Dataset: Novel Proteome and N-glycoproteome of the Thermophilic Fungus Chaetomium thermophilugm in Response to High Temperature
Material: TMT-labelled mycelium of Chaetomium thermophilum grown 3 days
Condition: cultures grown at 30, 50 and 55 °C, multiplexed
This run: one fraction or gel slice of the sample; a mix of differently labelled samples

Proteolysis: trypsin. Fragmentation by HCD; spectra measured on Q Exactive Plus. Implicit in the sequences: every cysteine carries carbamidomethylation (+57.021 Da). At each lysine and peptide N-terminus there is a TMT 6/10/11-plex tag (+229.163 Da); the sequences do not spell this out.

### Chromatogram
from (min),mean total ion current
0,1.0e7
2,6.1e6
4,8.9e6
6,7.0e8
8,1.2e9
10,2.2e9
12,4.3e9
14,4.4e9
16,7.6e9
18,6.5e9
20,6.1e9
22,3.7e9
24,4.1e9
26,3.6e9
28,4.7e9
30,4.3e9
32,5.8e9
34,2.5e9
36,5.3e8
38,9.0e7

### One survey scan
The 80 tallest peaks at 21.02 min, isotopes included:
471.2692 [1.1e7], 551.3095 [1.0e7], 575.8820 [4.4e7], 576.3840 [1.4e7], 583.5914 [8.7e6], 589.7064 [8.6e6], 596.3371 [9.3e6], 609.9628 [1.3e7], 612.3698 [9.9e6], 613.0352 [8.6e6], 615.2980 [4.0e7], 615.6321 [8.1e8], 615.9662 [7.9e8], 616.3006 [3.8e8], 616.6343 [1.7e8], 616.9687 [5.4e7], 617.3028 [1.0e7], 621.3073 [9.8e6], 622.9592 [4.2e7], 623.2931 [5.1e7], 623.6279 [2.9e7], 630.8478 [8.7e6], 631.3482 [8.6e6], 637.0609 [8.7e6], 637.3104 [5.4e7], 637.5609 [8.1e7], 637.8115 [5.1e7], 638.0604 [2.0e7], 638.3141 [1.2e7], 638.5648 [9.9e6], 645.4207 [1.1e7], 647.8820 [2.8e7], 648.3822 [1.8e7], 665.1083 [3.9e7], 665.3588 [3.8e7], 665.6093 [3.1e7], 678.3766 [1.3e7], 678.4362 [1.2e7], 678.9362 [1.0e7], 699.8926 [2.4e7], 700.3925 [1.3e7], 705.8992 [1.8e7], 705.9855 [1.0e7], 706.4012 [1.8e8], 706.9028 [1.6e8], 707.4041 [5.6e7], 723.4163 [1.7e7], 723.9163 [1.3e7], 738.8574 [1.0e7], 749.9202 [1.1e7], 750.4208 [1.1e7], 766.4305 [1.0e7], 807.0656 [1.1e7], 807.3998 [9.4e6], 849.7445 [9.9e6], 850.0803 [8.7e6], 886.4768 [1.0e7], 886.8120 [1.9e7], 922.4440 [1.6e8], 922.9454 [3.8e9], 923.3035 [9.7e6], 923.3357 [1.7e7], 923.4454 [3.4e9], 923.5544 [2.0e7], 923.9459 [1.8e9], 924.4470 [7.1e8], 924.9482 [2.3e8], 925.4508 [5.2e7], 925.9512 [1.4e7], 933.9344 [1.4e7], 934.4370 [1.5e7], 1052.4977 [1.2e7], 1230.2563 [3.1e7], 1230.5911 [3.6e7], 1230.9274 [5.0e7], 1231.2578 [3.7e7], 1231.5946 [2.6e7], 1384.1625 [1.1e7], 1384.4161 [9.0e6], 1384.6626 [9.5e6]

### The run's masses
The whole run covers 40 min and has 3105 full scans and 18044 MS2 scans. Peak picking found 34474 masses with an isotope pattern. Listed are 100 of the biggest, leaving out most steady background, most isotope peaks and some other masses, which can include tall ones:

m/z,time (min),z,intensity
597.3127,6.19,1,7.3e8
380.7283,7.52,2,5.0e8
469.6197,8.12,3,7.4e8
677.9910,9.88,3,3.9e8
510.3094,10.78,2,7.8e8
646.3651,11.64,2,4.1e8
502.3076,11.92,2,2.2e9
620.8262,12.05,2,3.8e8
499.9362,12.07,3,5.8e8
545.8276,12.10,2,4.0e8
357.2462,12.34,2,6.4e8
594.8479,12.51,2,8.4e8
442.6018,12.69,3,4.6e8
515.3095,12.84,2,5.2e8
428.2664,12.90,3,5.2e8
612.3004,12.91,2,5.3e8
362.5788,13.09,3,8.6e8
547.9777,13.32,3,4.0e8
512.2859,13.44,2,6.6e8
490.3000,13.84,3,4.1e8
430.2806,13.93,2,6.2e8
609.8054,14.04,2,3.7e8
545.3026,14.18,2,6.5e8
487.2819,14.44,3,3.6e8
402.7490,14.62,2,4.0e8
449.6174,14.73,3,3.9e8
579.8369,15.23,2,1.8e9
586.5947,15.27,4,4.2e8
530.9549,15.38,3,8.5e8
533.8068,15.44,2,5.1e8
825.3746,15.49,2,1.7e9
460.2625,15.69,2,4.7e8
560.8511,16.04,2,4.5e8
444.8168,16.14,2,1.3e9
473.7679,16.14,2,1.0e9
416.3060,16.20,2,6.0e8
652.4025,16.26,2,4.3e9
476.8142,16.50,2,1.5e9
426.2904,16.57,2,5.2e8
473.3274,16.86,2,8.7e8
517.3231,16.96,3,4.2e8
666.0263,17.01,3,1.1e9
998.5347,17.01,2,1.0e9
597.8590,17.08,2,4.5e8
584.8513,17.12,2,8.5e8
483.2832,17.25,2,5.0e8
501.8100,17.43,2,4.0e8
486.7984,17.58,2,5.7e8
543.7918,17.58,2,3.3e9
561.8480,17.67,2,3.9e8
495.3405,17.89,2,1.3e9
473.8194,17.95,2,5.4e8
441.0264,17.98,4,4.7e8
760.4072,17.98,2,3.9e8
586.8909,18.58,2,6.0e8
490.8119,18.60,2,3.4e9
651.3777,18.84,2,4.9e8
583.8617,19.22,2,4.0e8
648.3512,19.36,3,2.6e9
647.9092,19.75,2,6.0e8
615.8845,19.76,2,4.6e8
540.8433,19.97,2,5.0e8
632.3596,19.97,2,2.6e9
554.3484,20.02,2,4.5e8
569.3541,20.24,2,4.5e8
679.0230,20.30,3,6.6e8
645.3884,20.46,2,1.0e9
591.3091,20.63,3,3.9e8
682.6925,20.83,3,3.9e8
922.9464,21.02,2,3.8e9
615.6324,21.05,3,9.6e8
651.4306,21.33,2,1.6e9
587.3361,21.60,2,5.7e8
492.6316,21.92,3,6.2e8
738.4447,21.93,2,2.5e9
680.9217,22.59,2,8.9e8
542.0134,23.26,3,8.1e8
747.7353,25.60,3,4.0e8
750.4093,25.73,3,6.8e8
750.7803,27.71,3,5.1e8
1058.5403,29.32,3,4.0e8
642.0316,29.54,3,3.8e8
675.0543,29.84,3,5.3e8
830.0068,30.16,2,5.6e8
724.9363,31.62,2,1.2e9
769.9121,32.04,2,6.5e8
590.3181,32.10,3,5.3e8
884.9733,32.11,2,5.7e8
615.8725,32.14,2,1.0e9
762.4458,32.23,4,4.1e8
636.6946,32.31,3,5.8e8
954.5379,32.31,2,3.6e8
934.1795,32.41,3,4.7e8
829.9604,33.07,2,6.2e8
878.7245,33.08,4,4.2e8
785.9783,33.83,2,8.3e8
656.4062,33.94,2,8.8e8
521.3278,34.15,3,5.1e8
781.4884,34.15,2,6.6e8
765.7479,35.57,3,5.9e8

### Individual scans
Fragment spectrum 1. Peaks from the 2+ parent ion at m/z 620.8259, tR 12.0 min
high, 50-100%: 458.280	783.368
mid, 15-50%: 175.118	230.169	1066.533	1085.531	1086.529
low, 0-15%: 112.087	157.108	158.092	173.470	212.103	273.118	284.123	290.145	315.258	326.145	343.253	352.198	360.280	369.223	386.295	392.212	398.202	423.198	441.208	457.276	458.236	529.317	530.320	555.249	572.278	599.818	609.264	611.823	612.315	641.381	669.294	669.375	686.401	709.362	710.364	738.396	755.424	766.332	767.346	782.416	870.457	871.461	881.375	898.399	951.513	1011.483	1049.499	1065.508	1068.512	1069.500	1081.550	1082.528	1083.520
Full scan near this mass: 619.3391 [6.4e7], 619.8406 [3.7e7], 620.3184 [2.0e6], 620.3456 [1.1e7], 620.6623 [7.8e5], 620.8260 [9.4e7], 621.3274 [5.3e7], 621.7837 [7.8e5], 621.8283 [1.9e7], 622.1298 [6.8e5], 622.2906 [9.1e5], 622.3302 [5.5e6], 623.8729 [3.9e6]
Peptide call: LDPNNPADR - 0.99
Fragment matches: y1+ 175.118 | y2+ 290.145 | y4+ 458.236 | y5+ 572.278 | y7+ 783.368 | y8+ 898.399 | b1+ 343.253 | b2+ 458.280 | b4+ 669.375 | b7+ 951.513 | b8+ 1066.533 | y1-H2O+ 157.108 | y1-NH3+ 158.092 | y2-NH3+ 273.118 | y4-NH3+ 441.208 | y5-NH3+ 555.249 | y6-NH3+ 669.294 | y8-NH3+ 881.375 | b8-NH3+ 1049.499 | a1+ 315.258 | a4+ 641.381 | prec-H2O++ 611.823 | prec-NH3++ 612.315 | internal PN 212.103 | internal PAD 284.123 | internal PNN 326.145 | internal PNNP 423.198 | internal PNNPAD 609.264 | R-NH3 immonium 112.087 | whole tag 230.169

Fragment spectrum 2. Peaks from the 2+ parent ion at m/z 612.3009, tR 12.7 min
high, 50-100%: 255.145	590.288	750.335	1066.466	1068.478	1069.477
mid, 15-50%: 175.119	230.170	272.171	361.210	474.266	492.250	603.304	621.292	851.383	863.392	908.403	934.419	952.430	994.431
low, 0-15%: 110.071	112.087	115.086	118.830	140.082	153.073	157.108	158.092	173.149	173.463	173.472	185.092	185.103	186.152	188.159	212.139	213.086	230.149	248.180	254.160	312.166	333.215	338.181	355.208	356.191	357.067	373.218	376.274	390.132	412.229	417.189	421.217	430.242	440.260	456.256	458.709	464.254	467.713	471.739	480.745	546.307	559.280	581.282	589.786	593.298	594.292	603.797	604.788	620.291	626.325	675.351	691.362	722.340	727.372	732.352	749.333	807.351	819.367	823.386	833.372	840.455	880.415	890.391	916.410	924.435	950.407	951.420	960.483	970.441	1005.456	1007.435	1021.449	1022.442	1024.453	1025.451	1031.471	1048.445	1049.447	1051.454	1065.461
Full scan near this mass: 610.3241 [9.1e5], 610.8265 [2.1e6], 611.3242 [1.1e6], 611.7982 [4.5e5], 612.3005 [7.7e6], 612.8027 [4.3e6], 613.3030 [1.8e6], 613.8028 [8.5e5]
Peptide call: MMEETTPR - 0.99
Fragment matches: y1+ 175.119 | y2+ 272.171 | y3+ 373.218 | y4+ 474.266 | y5+ 603.304 | y6+ 732.352 | y7+ 863.392 | b1+ 361.210 | b2+ 492.250 | b3+ 621.292 | b4+ 750.335 | b5+ 851.383 | b6+ 952.430 | y1-H2O+ 157.108 | y1-NH3+ 158.092 | y2-H2O+ 254.160 | y2-NH3+ 255.145 | y3-H2O+ 355.208 | y3-NH3+ 356.191 | y4-H2O+ 456.256 | b5-H2O+ 833.372 | b6-H2O+ 934.419 | b7-H2O+ 1031.471 | a1+ 333.215 | a2+ 464.254 | a3+ 593.298 | a4+ 722.340 | a5+ 823.386 | a6+ 924.435 | internal MEE 390.132 | R-NH3 immonium 112.087 | whole tag 230.170

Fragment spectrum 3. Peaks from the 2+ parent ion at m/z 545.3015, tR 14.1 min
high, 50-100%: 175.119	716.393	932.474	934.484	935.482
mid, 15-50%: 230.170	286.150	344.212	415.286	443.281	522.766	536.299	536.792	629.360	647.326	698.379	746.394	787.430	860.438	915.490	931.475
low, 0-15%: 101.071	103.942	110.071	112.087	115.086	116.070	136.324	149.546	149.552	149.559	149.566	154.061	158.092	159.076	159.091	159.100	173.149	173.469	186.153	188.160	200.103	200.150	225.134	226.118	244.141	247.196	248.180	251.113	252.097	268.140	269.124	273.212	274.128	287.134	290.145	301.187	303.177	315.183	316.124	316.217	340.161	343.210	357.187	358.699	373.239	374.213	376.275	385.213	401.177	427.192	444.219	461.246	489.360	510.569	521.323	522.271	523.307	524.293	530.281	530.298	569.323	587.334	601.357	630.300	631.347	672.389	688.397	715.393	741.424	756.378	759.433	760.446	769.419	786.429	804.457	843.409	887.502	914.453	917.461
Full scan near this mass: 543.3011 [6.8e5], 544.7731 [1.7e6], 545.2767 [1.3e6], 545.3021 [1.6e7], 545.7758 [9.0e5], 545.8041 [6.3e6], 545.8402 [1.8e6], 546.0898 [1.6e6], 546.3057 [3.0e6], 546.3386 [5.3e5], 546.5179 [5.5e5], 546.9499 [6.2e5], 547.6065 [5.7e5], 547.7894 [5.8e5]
Peptide call: NVWSAQR - 0.99
Fragment matches: y1+ 175.119 | y2+ 303.177 | y3+ 374.213 | y4+ 461.246 | y5+ 647.326 | y6+ 746.394 | b1+ 344.212 | b2+ 443.281 | b3+ 629.360 | b4+ 716.393 | b5+ 787.430 | b6+ 915.490 | y1-NH3+ 158.092 | y2-NH3+ 286.150 | y3-NH3+ 357.187 | y4-NH3+ 444.219 | y5-NH3+ 630.300 | b4-H2O+ 698.379 | b5-H2O+ 769.419 | a1+ 316.217 | a2+ 415.286 | a4+ 688.397 | a5+ 759.433 | prec-H2O++ 536.299 | prec-NH3++ 536.792 | internal SA 159.076 | internal AQ 200.103 | internal SAQ-H2O 269.124 | internal SAQ 287.134 | Q immonium 101.071 | R-NH3 immonium 112.087 | W immonium 159.091 | whole tag 230.170

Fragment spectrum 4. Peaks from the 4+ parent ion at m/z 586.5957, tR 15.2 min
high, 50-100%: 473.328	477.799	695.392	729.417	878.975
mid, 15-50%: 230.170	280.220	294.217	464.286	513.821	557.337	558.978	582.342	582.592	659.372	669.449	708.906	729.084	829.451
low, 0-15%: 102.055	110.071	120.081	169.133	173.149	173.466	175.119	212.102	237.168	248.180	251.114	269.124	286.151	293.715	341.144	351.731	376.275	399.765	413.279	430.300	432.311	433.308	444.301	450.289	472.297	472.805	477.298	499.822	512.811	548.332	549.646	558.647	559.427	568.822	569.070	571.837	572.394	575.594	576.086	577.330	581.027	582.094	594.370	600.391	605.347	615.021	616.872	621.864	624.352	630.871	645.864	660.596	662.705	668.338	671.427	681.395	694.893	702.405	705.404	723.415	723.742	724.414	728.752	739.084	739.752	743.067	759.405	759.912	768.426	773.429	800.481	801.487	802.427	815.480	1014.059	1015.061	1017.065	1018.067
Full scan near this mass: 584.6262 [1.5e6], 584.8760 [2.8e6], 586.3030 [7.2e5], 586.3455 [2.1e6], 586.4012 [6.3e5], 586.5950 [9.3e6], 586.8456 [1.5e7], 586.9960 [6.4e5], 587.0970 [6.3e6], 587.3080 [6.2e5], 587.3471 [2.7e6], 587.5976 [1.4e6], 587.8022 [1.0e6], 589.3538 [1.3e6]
Peptide call: KPNEVSFEERPVPK - 0.99
Fragment matches: y1+ 376.275 | y2+ 473.328 | y2++ 237.168 | y3+ 572.394 | y4+ 669.449 | y5++ 413.279 | y6++ 477.799 | y9++ 659.372 | y10++ 708.906 | y11++ 773.429 | y13++ 878.975 | b1++ 294.217 | b3++ 399.765 | b4++ 464.286 | b5++ 513.821 | b6++ 557.337 | b7++ 630.871 | b8++ 695.392 | b9++ 759.912 | b10+++ 558.978 | b12+++ 624.352 | b6-H2O++ 548.332 | b7-H2O++ 621.864 | b10-NH3++ 829.451 | a1+ 559.427 | prec-H2O++++ 582.094 | prec-NH3++++ 582.342 | internal PN 212.102 | internal ER 286.151 | internal PNE 341.144 | E immonium 102.055 | F immonium 120.081 | whole tag 230.170 | prec-NH3++++ M+1 582.592

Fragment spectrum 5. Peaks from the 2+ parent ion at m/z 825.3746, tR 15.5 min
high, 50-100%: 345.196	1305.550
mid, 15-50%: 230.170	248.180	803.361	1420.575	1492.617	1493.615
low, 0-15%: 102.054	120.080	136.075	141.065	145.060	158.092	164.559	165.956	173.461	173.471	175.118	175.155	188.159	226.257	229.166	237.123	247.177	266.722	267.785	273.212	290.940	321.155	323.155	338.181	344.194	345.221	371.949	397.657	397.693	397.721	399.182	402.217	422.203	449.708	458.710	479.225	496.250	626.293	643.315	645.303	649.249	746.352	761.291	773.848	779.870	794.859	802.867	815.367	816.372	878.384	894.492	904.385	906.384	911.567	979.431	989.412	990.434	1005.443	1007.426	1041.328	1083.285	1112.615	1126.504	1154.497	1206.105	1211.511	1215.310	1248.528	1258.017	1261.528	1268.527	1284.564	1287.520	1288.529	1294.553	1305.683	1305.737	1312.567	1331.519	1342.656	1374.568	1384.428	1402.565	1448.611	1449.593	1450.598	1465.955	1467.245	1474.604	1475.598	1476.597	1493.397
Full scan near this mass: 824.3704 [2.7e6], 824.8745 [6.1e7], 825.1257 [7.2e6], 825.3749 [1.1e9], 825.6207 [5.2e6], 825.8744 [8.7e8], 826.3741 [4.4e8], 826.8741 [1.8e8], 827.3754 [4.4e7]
Peptide call: N(deam)GGGETCTFGTYR - 0.99
Fragment matches: y1+ 175.118 | y2+ 338.181 | y4+ 496.250 | y5+ 643.315 | y8+ 1005.443 | y11+ 1248.528 | y12+ 1305.550 | b1+ 345.196 | b2+ 402.217 | b5+ 645.303 | b6+ 746.352 | b7+ 906.384 | b8+ 1007.426 | b9+ 1154.497 | b10+ 1211.511 | b11+ 1312.567 | y1-NH3+ 158.092 | y2-NH3+ 321.155 | y3-NH3+ 422.203 | y4-NH3+ 479.225 | y5-NH3+ 626.293 | y12-NH3+ 1288.529 | b8-H2O+ 989.412 | b11-H2O+ 1294.553 | a7+ 878.384 | a8+ 979.431 | a9+ 1126.504 | a11+ 1284.564 | prec-H2O++ 816.372 | E immonium 102.054 | F immonium 120.080 | Y immonium 136.075 | whole tag 230.170

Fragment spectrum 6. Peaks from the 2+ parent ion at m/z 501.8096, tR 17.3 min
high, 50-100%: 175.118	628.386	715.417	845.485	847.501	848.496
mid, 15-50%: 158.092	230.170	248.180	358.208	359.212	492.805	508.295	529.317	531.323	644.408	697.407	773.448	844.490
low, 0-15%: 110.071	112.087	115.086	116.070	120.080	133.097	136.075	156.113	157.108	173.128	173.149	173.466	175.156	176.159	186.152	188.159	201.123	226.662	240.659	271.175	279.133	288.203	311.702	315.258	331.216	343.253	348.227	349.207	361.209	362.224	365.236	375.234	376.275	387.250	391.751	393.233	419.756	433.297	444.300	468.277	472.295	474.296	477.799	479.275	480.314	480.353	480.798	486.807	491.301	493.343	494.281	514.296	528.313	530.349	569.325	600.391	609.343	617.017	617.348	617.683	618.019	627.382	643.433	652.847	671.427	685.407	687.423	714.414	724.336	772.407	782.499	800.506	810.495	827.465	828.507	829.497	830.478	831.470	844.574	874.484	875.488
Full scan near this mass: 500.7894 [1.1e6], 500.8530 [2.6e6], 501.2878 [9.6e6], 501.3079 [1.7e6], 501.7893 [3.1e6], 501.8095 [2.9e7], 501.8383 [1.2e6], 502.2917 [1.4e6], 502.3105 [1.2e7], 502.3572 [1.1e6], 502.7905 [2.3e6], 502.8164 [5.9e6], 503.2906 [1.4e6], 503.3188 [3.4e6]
Peptide call: ELGVSIR - 0.99
Fragment matches: y1+ 175.118 | y2+ 288.203 | y3+ 375.234 | y5+ 531.323 | y6+ 644.408 | b1+ 359.212 | b2+ 472.295 | b3+ 529.317 | b4+ 628.386 | b5+ 715.417 | b6+ 828.507 | y1-H2O+ 157.108 | y1-NH3+ 158.092 | y2-NH3+ 271.175 | y3-NH3+ 358.208 | y5-NH3+ 514.296 | y6-NH3+ 627.382 | b5-H2O+ 697.407 | b6-H2O+ 810.495 | a1+ 331.216 | a2+ 444.300 | a4+ 600.391 | a5+ 687.423 | a6+ 800.506 | prec-H2O++ 492.805 | internal SI-CO 173.128 | internal SI 201.123 | R-NH3 immonium 112.087 | whole tag 230.170

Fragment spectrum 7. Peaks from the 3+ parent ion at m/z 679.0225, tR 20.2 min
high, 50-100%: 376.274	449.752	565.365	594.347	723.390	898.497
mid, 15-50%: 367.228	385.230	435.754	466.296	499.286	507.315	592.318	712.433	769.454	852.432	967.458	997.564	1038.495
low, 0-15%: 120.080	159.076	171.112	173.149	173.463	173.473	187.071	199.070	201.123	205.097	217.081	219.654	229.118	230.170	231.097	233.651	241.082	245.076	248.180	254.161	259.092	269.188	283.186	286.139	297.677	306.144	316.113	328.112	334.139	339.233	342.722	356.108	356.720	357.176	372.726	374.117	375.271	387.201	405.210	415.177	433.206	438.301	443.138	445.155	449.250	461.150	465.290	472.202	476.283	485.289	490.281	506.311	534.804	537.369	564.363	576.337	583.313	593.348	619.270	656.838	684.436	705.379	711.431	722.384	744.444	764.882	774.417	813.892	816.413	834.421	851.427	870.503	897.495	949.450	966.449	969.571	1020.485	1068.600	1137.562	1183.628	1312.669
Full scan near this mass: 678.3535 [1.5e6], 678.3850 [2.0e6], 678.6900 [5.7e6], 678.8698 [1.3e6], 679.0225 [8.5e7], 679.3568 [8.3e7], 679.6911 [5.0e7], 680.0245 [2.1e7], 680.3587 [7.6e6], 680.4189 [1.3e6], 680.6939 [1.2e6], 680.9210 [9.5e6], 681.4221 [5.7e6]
Peptide call: HVVFGEVADEESMK - 0.99
Fragment matches: y1+ 376.274 | y2+ 507.315 | y2++ 254.161 | y3+ 594.347 | y3++ 297.677 | y4+ 723.390 | y5+ 852.432 | y6+ 967.458 | y7+ 1038.495 | y8+ 1137.562 | b1+ 367.228 | b2+ 466.296 | b2++ 233.651 | b3+ 565.365 | b3++ 283.186 | b4+ 712.433 | b4++ 356.720 | b5+ 769.454 | b5++ 385.230 | b6+ 898.497 | b6++ 449.752 | b7+ 997.564 | b7++ 499.286 | b8+ 1068.600 | b8++ 534.804 | b9+ 1183.628 | b9++ 592.318 | b10+ 1312.669 | b10++ 656.838 | b12++ 764.882 | y3-H2O+ 576.337 | y4-H2O+ 705.379 | y5-H2O+ 834.421 | y6-H2O+ 949.450 | y7-H2O+ 1020.485 | b9-H2O++ 583.313 | a1+ 339.233 | a2+ 438.301 | a3+ 537.369 | a4+ 684.436 | a6+ 870.503 | a7+ 969.571 | internal GE-CO 159.076 | internal VA 171.112 | internal GE 187.071 | internal ES-H2O 199.070 | internal EV-CO 201.123 | internal FG 205.097 | internal ES 217.081 | internal EV 229.118 | internal EE-CO 231.097 | internal EE-H2O 241.082 | internal DE 245.076 | internal EE 259.092 | internal GEV 286.139 | internal ADE 316.113 | internal FGE 334.139 | internal DEE-H2O 356.108 | internal GEVA 357.176 | internal DEE 374.117 | internal VFGE 433.206 | internal ADEE 445.155 | internal DEES 461.150 | F immonium 120.080 | whole tag 230.170

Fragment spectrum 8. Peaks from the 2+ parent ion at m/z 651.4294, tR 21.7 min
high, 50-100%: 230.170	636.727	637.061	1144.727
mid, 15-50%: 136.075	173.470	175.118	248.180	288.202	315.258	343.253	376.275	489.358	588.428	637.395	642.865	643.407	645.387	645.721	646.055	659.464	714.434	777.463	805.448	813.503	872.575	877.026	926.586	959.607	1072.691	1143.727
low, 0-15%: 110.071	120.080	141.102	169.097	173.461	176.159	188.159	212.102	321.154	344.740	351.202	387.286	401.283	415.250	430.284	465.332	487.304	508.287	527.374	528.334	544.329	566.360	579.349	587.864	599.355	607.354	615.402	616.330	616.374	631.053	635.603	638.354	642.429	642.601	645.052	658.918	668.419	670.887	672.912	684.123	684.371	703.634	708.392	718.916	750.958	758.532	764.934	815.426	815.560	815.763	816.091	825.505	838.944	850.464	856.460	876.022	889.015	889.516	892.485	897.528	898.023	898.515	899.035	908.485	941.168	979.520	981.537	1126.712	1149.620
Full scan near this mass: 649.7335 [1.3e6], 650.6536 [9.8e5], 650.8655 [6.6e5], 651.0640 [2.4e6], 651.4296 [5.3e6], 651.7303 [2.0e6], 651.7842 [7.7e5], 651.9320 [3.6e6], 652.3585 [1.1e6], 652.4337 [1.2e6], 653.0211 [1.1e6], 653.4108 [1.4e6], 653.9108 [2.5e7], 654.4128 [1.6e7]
Peptide call: LSGGVAVIK - 0.99
Fragment matches: y1+ 376.275 | y2+ 489.358 | y3+ 588.428 | y4+ 659.464 | y5+ 758.532 | y6+ 815.560 | y7+ 872.575 | y8+ 959.607 | b1+ 343.253 | b2+ 430.284 | b3+ 487.304 | b4+ 544.329 | b6+ 714.434 | b7+ 813.503 | b8+ 926.586 | a1+ 315.258 | prec-H2O++ 642.429 | whole tag 230.170

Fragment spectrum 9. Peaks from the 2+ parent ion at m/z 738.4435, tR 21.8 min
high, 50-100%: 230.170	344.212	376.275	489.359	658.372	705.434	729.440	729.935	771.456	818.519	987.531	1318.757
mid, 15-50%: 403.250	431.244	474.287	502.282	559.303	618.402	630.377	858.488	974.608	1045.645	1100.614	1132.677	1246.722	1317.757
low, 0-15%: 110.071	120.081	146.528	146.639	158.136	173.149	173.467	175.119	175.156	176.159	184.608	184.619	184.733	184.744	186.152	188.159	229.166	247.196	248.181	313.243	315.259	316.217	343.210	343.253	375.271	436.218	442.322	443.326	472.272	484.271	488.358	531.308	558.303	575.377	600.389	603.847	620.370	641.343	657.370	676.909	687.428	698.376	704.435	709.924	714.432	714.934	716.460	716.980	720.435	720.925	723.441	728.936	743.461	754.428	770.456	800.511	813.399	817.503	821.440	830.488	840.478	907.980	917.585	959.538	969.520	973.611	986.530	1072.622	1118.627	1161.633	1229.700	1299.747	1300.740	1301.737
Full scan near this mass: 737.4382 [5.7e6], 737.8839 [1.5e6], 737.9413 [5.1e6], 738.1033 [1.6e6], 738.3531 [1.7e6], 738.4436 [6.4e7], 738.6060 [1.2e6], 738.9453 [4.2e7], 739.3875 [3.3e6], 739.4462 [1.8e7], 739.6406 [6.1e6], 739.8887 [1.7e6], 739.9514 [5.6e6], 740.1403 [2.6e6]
Peptide call: NSAGVLSEIK - 0.99
Fragment matches: y1+ 376.275 | y2+ 489.359 | y3+ 618.402 | y4+ 705.434 | y5+ 818.519 | y6+ 917.585 | y7+ 974.608 | y8+ 1045.645 | y9+ 1132.677 | b1+ 344.212 | b2+ 431.244 | b3+ 502.282 | b4+ 559.303 | b5+ 658.372 | b6+ 771.456 | b7+ 858.488 | b8+ 987.531 | b9+ 1100.614 | y3-H2O+ 600.389 | y4-H2O+ 687.428 | y5-H2O+ 800.511 | b3-H2O+ 484.271 | b5-NH3+ 641.343 | b6-NH3+ 754.428 | b7-H2O+ 840.478 | b8-H2O+ 969.520 | a1+ 316.217 | a2+ 403.250 | a3+ 474.287 | a4+ 531.308 | a5+ 630.377 | a6+ 743.461 | a7+ 830.488 | a8+ 959.538 | a9+ 1072.622 | prec-H2O++ 729.440 | prec-NH3++ 729.935 | whole tag 230.170

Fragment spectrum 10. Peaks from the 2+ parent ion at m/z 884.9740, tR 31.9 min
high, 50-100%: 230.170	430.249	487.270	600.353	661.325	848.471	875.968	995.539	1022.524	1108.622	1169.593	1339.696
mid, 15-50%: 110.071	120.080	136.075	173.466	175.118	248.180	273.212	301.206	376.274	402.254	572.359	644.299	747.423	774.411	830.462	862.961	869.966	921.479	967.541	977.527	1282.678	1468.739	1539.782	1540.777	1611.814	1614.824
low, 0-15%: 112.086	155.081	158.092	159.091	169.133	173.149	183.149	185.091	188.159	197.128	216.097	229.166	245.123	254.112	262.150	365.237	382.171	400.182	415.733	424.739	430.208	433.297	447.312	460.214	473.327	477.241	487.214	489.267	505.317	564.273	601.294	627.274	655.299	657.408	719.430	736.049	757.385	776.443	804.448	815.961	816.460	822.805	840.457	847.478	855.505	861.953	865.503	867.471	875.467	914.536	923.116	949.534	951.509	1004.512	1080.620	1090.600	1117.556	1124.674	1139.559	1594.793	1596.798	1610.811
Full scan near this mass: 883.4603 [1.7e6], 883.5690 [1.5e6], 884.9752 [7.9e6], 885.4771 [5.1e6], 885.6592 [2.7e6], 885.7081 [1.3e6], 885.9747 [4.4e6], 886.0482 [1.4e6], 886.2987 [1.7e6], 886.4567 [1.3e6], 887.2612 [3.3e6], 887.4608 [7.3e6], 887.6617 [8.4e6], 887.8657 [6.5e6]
Peptide call: AEGIFTFLPSSQSR - 0.99
Fragment matches: y1+ 175.118 | y2+ 262.150 | y4+ 477.241 | y5+ 564.273 | y6+ 661.325 | y7+ 774.411 | y8+ 921.479 | y9+ 1022.524 | y10+ 1169.593 | y11+ 1282.678 | y12+ 1339.696 | y13+ 1468.739 | b1+ 301.206 | b2+ 430.249 | b3+ 487.270 | b4+ 600.353 | b5+ 747.423 | b6+ 848.471 | b7+ 995.539 | b8+ 1108.622 | y1-NH3+ 158.092 | y2-NH3+ 245.123 | y4-NH3+ 460.214 | y6-NH3+ 644.299 | y7-NH3+ 757.385 | y9-H2O+ 1004.512 | b6-H2O+ 830.462 | b7-H2O+ 977.527 | a1+ 273.212 | a2+ 402.254 | a4+ 572.359 | a5+ 719.430 | a7+ 967.541 | a8+ 1080.620 | prec-H2O++ 875.968 | internal PS 185.091 | internal SQ 216.097 | internal PSSQ 400.182 | internal PSSQS 487.214 | R-NH3 immonium 112.086 | F immonium 120.080 | whole tag 230.170

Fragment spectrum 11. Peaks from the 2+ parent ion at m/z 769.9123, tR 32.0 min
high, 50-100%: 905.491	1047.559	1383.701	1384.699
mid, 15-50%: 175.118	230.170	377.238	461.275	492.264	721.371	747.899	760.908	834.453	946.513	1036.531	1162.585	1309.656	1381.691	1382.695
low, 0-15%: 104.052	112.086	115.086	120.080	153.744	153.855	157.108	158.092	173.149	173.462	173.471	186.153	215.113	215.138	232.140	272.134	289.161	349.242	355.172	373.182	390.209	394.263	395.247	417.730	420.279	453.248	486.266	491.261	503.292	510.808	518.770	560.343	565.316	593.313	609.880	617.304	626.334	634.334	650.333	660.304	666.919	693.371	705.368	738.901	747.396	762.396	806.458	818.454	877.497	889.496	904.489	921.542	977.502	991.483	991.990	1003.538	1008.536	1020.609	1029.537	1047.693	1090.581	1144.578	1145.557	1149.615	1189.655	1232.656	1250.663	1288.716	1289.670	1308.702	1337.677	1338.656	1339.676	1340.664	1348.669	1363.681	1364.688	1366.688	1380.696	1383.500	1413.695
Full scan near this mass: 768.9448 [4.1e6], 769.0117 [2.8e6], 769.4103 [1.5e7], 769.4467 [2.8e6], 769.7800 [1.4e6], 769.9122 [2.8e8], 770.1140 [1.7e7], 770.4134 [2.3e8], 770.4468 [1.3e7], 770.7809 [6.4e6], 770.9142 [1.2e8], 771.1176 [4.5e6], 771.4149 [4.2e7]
Peptide call: FDTGALAMITGGR - 0.99
Fragment matches: y1+ 175.118 | y2+ 232.140 | y3+ 289.161 | y4+ 390.209 | y5+ 503.292 | y6+ 634.334 | y7+ 705.368 | y8+ 818.454 | y9+ 889.496 | y10+ 946.513 | y11+ 1047.559 | y12+ 1162.585 | b1+ 377.238 | b2+ 492.264 | b3+ 593.313 | b4+ 650.333 | b5+ 721.371 | b6+ 834.453 | b7+ 905.491 | b8+ 1036.531 | b9+ 1149.615 | b10+ 1250.663 | y1-H2O+ 157.108 | y1-NH3+ 158.092 | y2-NH3+ 215.113 | y3-NH3+ 272.134 | y4-NH3+ 373.182 | y5-NH3+ 486.266 | y6-NH3+ 617.304 | y12-H2O+ 1144.578 | y12-NH3+ 1145.557 | b10-H2O+ 1232.656 | b11-H2O+ 1289.670 | a1+ 349.242 | a3+ 565.316 | a5+ 693.371 | a6+ 806.458 | a7+ 877.497 | a8+ 1008.536 | prec-H2O++ 760.908 | internal IT 215.138 | M immonium 104.052 | R-NH3 immonium 112.086 | F immonium 120.080 | whole tag 230.170

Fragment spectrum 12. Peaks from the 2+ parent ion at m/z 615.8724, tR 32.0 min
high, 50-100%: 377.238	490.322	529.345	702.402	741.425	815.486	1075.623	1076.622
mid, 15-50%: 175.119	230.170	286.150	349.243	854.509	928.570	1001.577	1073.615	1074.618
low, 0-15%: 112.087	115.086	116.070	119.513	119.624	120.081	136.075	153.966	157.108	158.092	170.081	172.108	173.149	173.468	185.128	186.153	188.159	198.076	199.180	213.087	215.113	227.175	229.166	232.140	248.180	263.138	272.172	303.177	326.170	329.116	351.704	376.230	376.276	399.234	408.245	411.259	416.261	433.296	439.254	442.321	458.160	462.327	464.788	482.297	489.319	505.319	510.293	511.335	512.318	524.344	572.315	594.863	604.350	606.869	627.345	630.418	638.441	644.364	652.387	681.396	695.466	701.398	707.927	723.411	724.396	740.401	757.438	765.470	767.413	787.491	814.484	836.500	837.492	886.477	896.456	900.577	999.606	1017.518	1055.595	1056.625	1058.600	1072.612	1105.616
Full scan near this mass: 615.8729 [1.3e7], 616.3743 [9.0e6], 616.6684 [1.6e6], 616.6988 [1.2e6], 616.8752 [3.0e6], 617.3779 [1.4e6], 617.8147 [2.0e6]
Peptide call: FLPDLIAGR - 0.99
Fragment matches: y1+ 175.119 | y2+ 232.140 | y3+ 303.177 | y4+ 416.261 | y5+ 529.345 | y7+ 741.425 | y8+ 854.509 | b1+ 377.238 | b2+ 490.322 | b4+ 702.402 | b5+ 815.486 | b6+ 928.570 | b7+ 999.606 | b8+ 1056.625 | y1-H2O+ 157.108 | y1-NH3+ 158.092 | y2-NH3+ 215.113 | y3-NH3+ 286.150 | y4-NH3+ 399.234 | y5-NH3+ 512.318 | y6-NH3+ 627.345 | y7-H2O+ 723.411 | y7-NH3+ 724.396 | y8-H2O+ 836.500 | a1+ 349.243 | a2+ 462.327 | a5+ 787.491 | a6+ 900.577 | prec-H2O++ 606.869 | internal IA 185.128 | internal LI-CO 199.180 | internal PD 213.087 | internal LI 227.175 | internal LPD 326.170 | internal LPDL 439.254 | internal PDLIA 510.293 | R-NH3 immonium 112.087 | F immonium 120.081 | whole tag 230.170

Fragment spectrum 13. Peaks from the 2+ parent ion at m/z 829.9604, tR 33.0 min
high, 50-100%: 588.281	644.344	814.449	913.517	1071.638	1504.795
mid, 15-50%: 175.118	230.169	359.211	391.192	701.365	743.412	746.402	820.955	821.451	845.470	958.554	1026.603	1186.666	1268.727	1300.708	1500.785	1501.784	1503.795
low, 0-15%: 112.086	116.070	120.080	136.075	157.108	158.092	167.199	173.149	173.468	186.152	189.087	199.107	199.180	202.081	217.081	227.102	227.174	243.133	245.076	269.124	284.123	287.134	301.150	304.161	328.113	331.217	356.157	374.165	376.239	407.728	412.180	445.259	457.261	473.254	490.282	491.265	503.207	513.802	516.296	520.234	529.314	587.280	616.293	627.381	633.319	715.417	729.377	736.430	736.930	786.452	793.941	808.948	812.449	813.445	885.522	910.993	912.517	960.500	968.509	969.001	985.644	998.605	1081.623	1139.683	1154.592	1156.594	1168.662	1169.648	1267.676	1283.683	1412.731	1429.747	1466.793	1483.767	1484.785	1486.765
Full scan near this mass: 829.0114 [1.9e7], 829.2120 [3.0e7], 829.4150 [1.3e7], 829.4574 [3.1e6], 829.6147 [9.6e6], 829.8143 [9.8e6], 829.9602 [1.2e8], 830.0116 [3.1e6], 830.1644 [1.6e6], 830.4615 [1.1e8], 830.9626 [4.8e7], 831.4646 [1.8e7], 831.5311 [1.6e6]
Peptide call: ENDILVLLESER - 0.99
Fragment matches: y1+ 175.118 | y2+ 304.161 | y3+ 391.192 | y4+ 520.234 | y5+ 633.319 | y6+ 746.402 | y7+ 845.470 | y8+ 958.554 | y9+ 1071.638 | y10+ 1186.666 | y11+ 1300.708 | b1+ 359.211 | b2+ 473.254 | b3+ 588.281 | b4+ 701.365 | b5+ 814.449 | b6+ 913.517 | b7+ 1026.603 | b8+ 1139.683 | b9+ 1268.727 | y1-H2O+ 157.108 | y1-NH3+ 158.092 | y2-NH3+ 287.134 | y3-NH3+ 374.165 | y4-NH3+ 503.207 | y5-NH3+ 616.293 | y6-NH3+ 729.377 | y10-H2O+ 1168.662 | y10-NH3+ 1169.648 | y11-NH3+ 1283.683 | b11-H2O+ 1466.793 | a1+ 331.217 | a2+ 445.259 | a5+ 786.452 | a6+ 885.522 | a7+ 998.605 | prec-H2O++ 820.955 | prec-NH3++ 821.451 | internal ES-CO 189.087 | internal IL-CO 199.180 | internal ES 217.081 | internal IL 227.174 | internal LE 243.133 | R-NH3 immonium 112.086 | whole tag 230.169

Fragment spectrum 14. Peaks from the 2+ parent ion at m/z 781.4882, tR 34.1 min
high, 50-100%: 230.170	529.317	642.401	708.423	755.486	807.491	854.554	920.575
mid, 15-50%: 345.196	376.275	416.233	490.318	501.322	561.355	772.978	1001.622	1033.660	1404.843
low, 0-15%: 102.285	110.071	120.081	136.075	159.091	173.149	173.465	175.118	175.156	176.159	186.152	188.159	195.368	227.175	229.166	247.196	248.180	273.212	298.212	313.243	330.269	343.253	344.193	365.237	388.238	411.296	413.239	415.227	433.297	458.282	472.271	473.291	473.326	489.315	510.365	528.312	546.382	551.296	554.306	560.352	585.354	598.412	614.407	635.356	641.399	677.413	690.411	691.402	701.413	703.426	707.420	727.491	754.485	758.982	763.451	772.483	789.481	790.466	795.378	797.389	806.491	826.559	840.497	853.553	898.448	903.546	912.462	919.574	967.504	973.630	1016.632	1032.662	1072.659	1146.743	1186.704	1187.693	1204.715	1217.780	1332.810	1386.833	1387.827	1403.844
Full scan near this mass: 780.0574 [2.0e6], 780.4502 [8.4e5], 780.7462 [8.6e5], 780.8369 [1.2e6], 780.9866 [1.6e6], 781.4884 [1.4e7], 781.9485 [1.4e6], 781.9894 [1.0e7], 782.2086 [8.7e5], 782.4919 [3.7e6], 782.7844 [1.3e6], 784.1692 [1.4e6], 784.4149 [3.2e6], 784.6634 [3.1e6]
Peptide call: DALLLVFANK - 0.99
Fragment matches: y1+ 376.275 | y2+ 490.318 | y3+ 561.355 | y4+ 708.423 | y5+ 807.491 | y6+ 920.575 | y7+ 1033.660 | y8+ 1146.743 | y9+ 1217.780 | b1+ 345.196 | b2+ 416.233 | b3+ 529.317 | b4+ 642.401 | b5+ 755.486 | b6+ 854.554 | b7+ 1001.622 | b8+ 1072.659 | b9+ 1186.704 | y2-NH3+ 473.291 | y4-H2O+ 690.411 | y4-NH3+ 691.402 | y5-NH3+ 790.466 | y6-NH3+ 903.546 | y7-NH3+ 1016.632 | a2+ 388.238 | a3+ 501.322 | a4+ 614.407 | a5+ 727.491 | a6+ 826.559 | a7+ 973.630 | prec-H2O++ 772.483 | prec-NH3++ 772.978 | internal LL 227.175 | internal ALL 298.212 | internal ALLL 411.296 | F immonium 120.081 | whole tag 230.170

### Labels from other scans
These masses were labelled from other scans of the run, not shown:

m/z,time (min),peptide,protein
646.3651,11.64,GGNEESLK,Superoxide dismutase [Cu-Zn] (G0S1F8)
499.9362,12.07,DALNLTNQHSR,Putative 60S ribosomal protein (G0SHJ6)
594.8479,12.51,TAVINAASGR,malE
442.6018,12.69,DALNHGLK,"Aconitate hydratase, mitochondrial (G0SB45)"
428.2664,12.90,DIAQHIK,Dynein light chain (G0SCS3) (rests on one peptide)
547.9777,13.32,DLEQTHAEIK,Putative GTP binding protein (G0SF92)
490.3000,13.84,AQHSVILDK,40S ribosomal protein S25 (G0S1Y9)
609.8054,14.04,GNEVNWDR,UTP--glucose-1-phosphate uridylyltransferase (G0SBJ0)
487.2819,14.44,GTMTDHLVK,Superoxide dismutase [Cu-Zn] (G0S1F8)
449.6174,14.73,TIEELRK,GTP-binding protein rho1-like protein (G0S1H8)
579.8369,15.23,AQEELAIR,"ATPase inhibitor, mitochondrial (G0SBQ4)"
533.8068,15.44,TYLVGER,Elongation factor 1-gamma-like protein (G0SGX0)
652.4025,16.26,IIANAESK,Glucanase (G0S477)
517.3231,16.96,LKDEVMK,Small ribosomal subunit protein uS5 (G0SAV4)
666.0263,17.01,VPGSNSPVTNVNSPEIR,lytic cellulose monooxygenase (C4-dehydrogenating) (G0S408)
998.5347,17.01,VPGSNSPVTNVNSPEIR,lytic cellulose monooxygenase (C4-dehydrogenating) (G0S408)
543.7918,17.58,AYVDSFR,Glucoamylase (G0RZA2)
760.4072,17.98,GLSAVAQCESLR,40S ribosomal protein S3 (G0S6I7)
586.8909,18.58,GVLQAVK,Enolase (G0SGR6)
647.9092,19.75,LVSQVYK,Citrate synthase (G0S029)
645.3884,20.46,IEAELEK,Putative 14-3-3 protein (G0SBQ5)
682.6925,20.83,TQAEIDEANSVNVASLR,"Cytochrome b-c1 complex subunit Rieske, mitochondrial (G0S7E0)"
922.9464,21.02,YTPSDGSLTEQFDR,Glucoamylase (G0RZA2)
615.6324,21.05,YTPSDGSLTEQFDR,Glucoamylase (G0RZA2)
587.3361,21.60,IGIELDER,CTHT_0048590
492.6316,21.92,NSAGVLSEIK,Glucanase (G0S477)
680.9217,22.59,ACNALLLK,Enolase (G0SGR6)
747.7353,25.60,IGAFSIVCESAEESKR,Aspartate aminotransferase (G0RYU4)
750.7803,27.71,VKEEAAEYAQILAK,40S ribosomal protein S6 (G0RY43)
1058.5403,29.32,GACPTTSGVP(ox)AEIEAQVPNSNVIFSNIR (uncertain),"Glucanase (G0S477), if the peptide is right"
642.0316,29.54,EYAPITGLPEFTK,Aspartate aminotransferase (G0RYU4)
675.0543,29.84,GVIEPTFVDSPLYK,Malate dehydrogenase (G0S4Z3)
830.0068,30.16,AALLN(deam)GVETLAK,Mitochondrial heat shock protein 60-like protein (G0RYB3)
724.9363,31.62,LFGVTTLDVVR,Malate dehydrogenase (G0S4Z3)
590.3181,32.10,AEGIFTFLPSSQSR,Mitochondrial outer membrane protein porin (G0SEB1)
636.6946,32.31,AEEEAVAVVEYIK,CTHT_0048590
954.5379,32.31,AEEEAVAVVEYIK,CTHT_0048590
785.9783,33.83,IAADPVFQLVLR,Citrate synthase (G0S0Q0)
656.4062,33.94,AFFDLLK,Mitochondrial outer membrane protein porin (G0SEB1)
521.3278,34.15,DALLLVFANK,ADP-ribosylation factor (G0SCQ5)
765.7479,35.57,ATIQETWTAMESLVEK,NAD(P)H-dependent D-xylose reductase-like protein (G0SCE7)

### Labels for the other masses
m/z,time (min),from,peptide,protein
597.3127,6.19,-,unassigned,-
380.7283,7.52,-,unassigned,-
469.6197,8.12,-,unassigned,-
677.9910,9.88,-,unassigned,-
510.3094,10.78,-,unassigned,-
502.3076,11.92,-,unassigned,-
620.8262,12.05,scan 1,LDPNNPADR,Elongation factor 1-gamma-like protein (G0SGX0)
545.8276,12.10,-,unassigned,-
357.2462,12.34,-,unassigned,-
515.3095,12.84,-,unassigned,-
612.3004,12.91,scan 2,MMEETTPR,Putative transporter protein (G0S312)
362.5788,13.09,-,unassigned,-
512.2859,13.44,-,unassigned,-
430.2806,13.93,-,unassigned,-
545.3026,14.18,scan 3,NVWSAQR,40S ribosomal protein S21-like protein (G0SI21)
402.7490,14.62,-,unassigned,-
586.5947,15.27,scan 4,KPNEVSFEERPVPK,L-arabinitol 4-dehydrogenase (G0SHY8)
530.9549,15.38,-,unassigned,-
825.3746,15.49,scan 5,N(deam)GGGETCTFGTYR,C3H1-type domain-containing protein (G0S2U2)
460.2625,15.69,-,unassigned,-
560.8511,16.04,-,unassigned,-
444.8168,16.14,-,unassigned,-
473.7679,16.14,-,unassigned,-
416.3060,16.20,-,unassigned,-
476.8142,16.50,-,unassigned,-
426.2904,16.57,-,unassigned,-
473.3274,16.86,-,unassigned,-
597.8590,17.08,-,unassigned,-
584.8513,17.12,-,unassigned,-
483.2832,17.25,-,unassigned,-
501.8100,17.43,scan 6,ELGVSIR,NmrA-like domain-containing protein (G0SFV9)
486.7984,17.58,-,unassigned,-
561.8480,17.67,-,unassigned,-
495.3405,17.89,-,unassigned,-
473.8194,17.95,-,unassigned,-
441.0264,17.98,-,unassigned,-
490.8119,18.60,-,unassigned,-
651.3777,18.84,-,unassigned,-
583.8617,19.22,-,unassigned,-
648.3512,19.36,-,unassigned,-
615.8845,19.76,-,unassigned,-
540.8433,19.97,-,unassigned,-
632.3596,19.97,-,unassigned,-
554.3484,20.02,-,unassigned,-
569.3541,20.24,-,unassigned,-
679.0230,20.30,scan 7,HVVFGEVADEESMK,Peptidyl-prolyl cis-trans isomerase (G0SBZ8)
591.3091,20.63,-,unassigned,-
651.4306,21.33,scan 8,LSGGVAVIK,Mitochondrial heat shock protein 60-like protein (G0RYB3)
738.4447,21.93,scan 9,NSAGVLSEIK,Glucanase (G0S477)
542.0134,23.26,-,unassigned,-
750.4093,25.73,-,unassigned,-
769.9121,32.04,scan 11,FDTGALAMITGGR,40S ribosomal protein S4 (G0S1A6)
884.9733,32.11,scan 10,AEGIFTFLPSSQSR,Mitochondrial outer membrane protein porin (G0SEB1)
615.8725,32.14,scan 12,FLPDLIAGR,Isovaleryl-CoA dehydrogenase-like protein (G0S1E5)
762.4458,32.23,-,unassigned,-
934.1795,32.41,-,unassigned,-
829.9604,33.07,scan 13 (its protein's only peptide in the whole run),ENDILVLLESER,40S ribosomal protein S28-like protein (G0S9M9) (rests on one peptide)
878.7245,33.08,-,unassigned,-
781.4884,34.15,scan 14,DALLLVFANK,ADP-ribosylation factor (G0SCQ5)

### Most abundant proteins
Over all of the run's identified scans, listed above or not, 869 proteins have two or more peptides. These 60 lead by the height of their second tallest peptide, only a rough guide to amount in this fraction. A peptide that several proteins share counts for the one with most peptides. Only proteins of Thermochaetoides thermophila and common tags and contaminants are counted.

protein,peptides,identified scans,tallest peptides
"Glucoamylase (CTHT_0002240, G0RZA2, Chaetomium thermophilum)",14,32,3.8e9 3.3e9 8.5e7
"Glucanase (CTHT_0031000, G0S477, Chaetomium thermophilum)",17,40,4.3e9 2.5e9 4.0e8
"Actin (CTHT_0062070, G0SE15, Chaetomium thermophilum)",6,24,2.3e9 1.2e9 3.0e8
"Mitochondrial heat shock protein 60-like protein (CTHT_0006080, G0RYB3, Chaetomium thermophilum)",15,29,1.6e9 6.5e8 5.6e8
"Enolase (CTHT_0067300, G0SGR6, Chaetomium thermophilum)",9,18,8.9e8 6.0e8 1.5e8
"Citrate synthase (CTHT_0008530, G0S029, Chaetomium thermophilum)",7,13,1.1e9 6.0e8 3.1e8
"Dihydrolipoamide dehydrogenase (CTHT_0048590, G0SB20, Chaetomium thermophilum)",6,24,6.5e8 5.8e8 5.7e8
"Mitochondrial outer membrane protein porin (CTHT_0063120, G0SEB1, Chaetomium thermophilum)",5,14,8.8e8 5.7e8 2.4e7
"Malate dehydrogenase (CTHT_0032190, G0S4Z3, Chaetomium thermophilum)",4,11,1.2e9 5.3e8 1.6e8
"Small ribosomal subunit protein uS5 (CTHT_0047910, G0SAV4, Chaetomium thermophilum)",4,8,6.2e8 4.2e8 2.0e8
"Elongation factor 1-gamma-like protein (CTHT_0067860, G0SGX0, Chaetomium thermophilum)",6,15,5.1e8 3.8e8 2.6e8
"Aspartate aminotransferase (CTHT_0000600, G0RYU4, Chaetomium thermophilum)",5,15,4.0e8 3.8e8 6.5e7
"Superoxide dismutase [Cu-Zn] (CTHT_0013440, G0S1F8, Chaetomium thermophilum)",4,8,4.1e8 3.6e8 2.5e7
"Maltose/maltodextrin-binding periplasmic protein (malE, P0AEX9, Escherichia coli)",8,20,8.4e8 2.9e8 1.4e8
"40S ribosomal protein S3 (CTHT_0026360, G0S6I7, Chaetomium thermophilum)",4,12,3.9e8 2.6e8 2.4e8
"Putative thiamin pyrophosphate binding protein (CTHT_0021400, G0S3I7, Chaetomium thermophilum)",4,8,3.1e8 2.6e8 1.4e7
"NAD(P)H-dependent D-xylose reductase-like protein (CTHT_0056950, G0SCE7, Chaetomium thermophilum)",5,20,5.9e8 2.5e8 2.3e8
"ATP-dependent RNA helicase eIF4A (CTHT_0067210, G0SGQ7, Chaetomium thermophilum)",5,15,3.0e8 2.4e8 8.2e7
"Band 7 domain-containing protein (CTHT_0019930, G0S372, Chaetomium thermophilum)",7,14,3.2e8 2.3e8 1.7e8
"NmrA-like domain-containing protein (CTHT_0072310, G0SFV9, Chaetomium thermophilum)",8,14,4.0e8 2.2e8 1.6e8
"GTP-binding protein rho1-like protein (CTHT_0013650, G0S1H8, Chaetomium thermophilum)",3,6,3.9e8 2.1e8 4.9e6
"Aconitate hydratase, mitochondrial (CTHT_0048840, G0SB45, Chaetomium thermophilum)",9,15,4.6e8 2.0e8 2.0e8
"Putative 60S ribosomal protein (CTHT_0070250, G0SHJ6, Chaetomium thermophilum)",2,5,5.8e8 2.0e8
"Heat shock protein 70-like protein (CTHT_0007430, G0RYP6, Chaetomium thermophilum)",13,20,2.4e8 1.9e8 1.1e8
"40S ribosomal protein S4 (CTHT_0012920, G0S1A6, Chaetomium thermophilum)",2,12,6.5e8 1.8e8
"3-hydroxybutyryl-CoA dehydrogenase-like protein (CTHT_0029120, G0S824, Chaetomium thermophilum)",2,5,1.9e8 1.8e8
"Adenosine 5'-monophosphoramidase HNT1 (CTHT_0017560, G0S2K6, Chaetomium thermophilum)",4,12,2.4e8 1.6e8 5.2e7
"Ribosome-associated molecular chaperone SSB1 (SSB1, G0SCU5, Chaetomium thermophilum)",5,9,3.2e8 1.6e8 1.5e8
"RNA recognition motif-containing protein (CTHT_0044440, G0S940, Chaetomium thermophilum)",4,8,1.9e8 1.6e8 6.2e7
"O-methyltransferase C-terminal domain-containing protein (CTHT_0014040, G0S1L6, Chaetomium thermophilum)",4,8,2.1e8 1.5e8 1.2e8
"isopentenyl-diphosphate Delta-isomerase (CTHT_0033420, G0S5S2, Chaetomium thermophilum)",4,7,1.6e8 1.5e8 1.0e7
"Transketolase (CTHT_0066780, G0SGL7, Chaetomium thermophilum)",4,6,2.3e8 1.5e8 3.2e7
"Argininosuccinate synthase (CTHT_0016030, G0S254, Chaetomium thermophilum)",3,5,1.6e8 1.5e8 3.2e6
"UTP--glucose-1-phosphate uridylyltransferase (CTHT_0053750, G0SBJ0, Chaetomium thermophilum)",7,17,3.7e8 1.4e8 8.8e6
"Glucose-6-phosphate isomerase (CTHT_0035120, G0S6P5, Chaetomium thermophilum)",4,7,2.1e8 1.4e8 1.2e8
"Uncharacterized protein (CTHT_0029880, G0S8H3, Chaetomium thermophilum)",4,8,2.2e8 1.3e8 2.7e7
"Actin-related protein 3 (CTHT_0004610, G0RXX3, Chaetomium thermophilum)",2,5,1.5e8 1.3e8
"Probable alpha/beta-glucosidase agdC (CTHT_0050770, G0SD45, Chaetomium thermophilum)",8,15,2.7e8 1.2e8 9.0e7
"Iron-sulfur cluster biogenesis chaperone, mitochondrial (CTHT_0033740, G0S5V3, Chaetomium thermophilum)",7,13,2.0e8 1.2e8 7.5e6
"NAD-specific glutamate dehydrogenase (CTHT_0027020, G0S6V6, Chaetomium thermophilum)",7,10,1.9e8 1.2e8 2.5e7
"Probable electron transfer flavoprotein subunit alpha (CTHT_0034170, G0S648, Chaetomium thermophilum)",4,9,1.3e8 1.2e8 8.2e7
"CRAL-TRIO domain-containing protein (CTHT_0016350, G0S286, Chaetomium thermophilum)",4,9,1.3e8 1.2e8 1.0e8
"Putative nucleosome assembly protein (CTHT_0028090, G0S7G8, Chaetomium thermophilum)",3,8,1.5e8 1.2e8 1.1e7
"Putative GTP-binding protein (CTHT_0004810, G0RXZ2, Chaetomium thermophilum)",4,5,2.4e8 1.2e8 8.6e6
"L-arabinitol 4-dehydrogenase (CTHT_0073860, G0SHY8, Chaetomium thermophilum)",5,8,4.2e8 1.1e8 6.6e6
"2-methylcitrate dehydratase-like protein (CTHT_0013170, G0S1D1, Chaetomium thermophilum)",7,11,2.3e8 1.0e8 6.8e7
"Histone H2B (CTHT_0048210, G0SAY2, Chaetomium thermophilum)",3,8,9.7e7 9.6e7 1.1e7
"Saccharopine dehydrogenase [NADP(+), L-glutamate-forming] (CTHT_0065790, G0SGC1, Chaetomium thermophilum)",4,7,1.5e8 9.5e7 3.3e7
"60S ribosomal protein L22-like protein (CTHT_0052850, G0SDS8, Chaetomium thermophilum)",3,4,1.6e8 9.3e7 3.4e6
"Dipeptidyl peptidase 3 (CTHT_0009590, G0S0D1, Chaetomium thermophilum)",7,15,2.9e8 9.2e7 8.1e7
"Polyadenylate-binding protein (CTHT_0042990, G0SAP2, Chaetomium thermophilum)",8,13,2.5e8 9.2e7 6.0e7
"Serine hydroxymethyltransferase (CTHT_0016310, G0S282, Chaetomium thermophilum)",5,10,2.7e8 9.1e7 2.7e7
"Phosphatase PP2A regulatory subunit A/Splicing factor 3B subunit 1-like HEAT repeat domain-containing protein (CTHT_0026380, G0S6I9, Chaetomium thermophilum)",3,4,1.3e8 9.1e7 0
"60S ribosomal protein L2-like protein (CTHT_0023090, G0S4P8, Chaetomium thermophilum)",4,8,1.4e8 9.0e7 5.6e6
"Acetyl-CoA hydrolase (CTHT_0015140, G0S1X1, Chaetomium thermophilum)",3,6,1.4e8 8.6e7 1.3e7
"AMP-dependent synthetase/ligase domain-containing protein (CTHT_0030170, G0S3P9, Chaetomium thermophilum)",4,9,1.2e8 8.2e7 1.3e7
"ATP citrate synthase (CTHT_0015950, G0S246, Chaetomium thermophilum)",4,7,1.4e8 7.8e7 5.5e7
"Succinyl-CoA:3-ketoacid-coenzyme A transferase (CTHT_0017510, G0S2K1, Chaetomium thermophilum)",4,6,8.8e7 7.8e7 3.4e7
"Glyceraldehyde-3-phosphate dehydrogenase (CTHT_0004880, G0RXZ8, Chaetomium thermophilum)",6,20,1.0e8 7.7e7 1.7e7
"PH domain-containing protein (CTHT_0043960, G0S8Z2, Chaetomium thermophilum)",4,9,2.0e8 7.5e7 3.6e7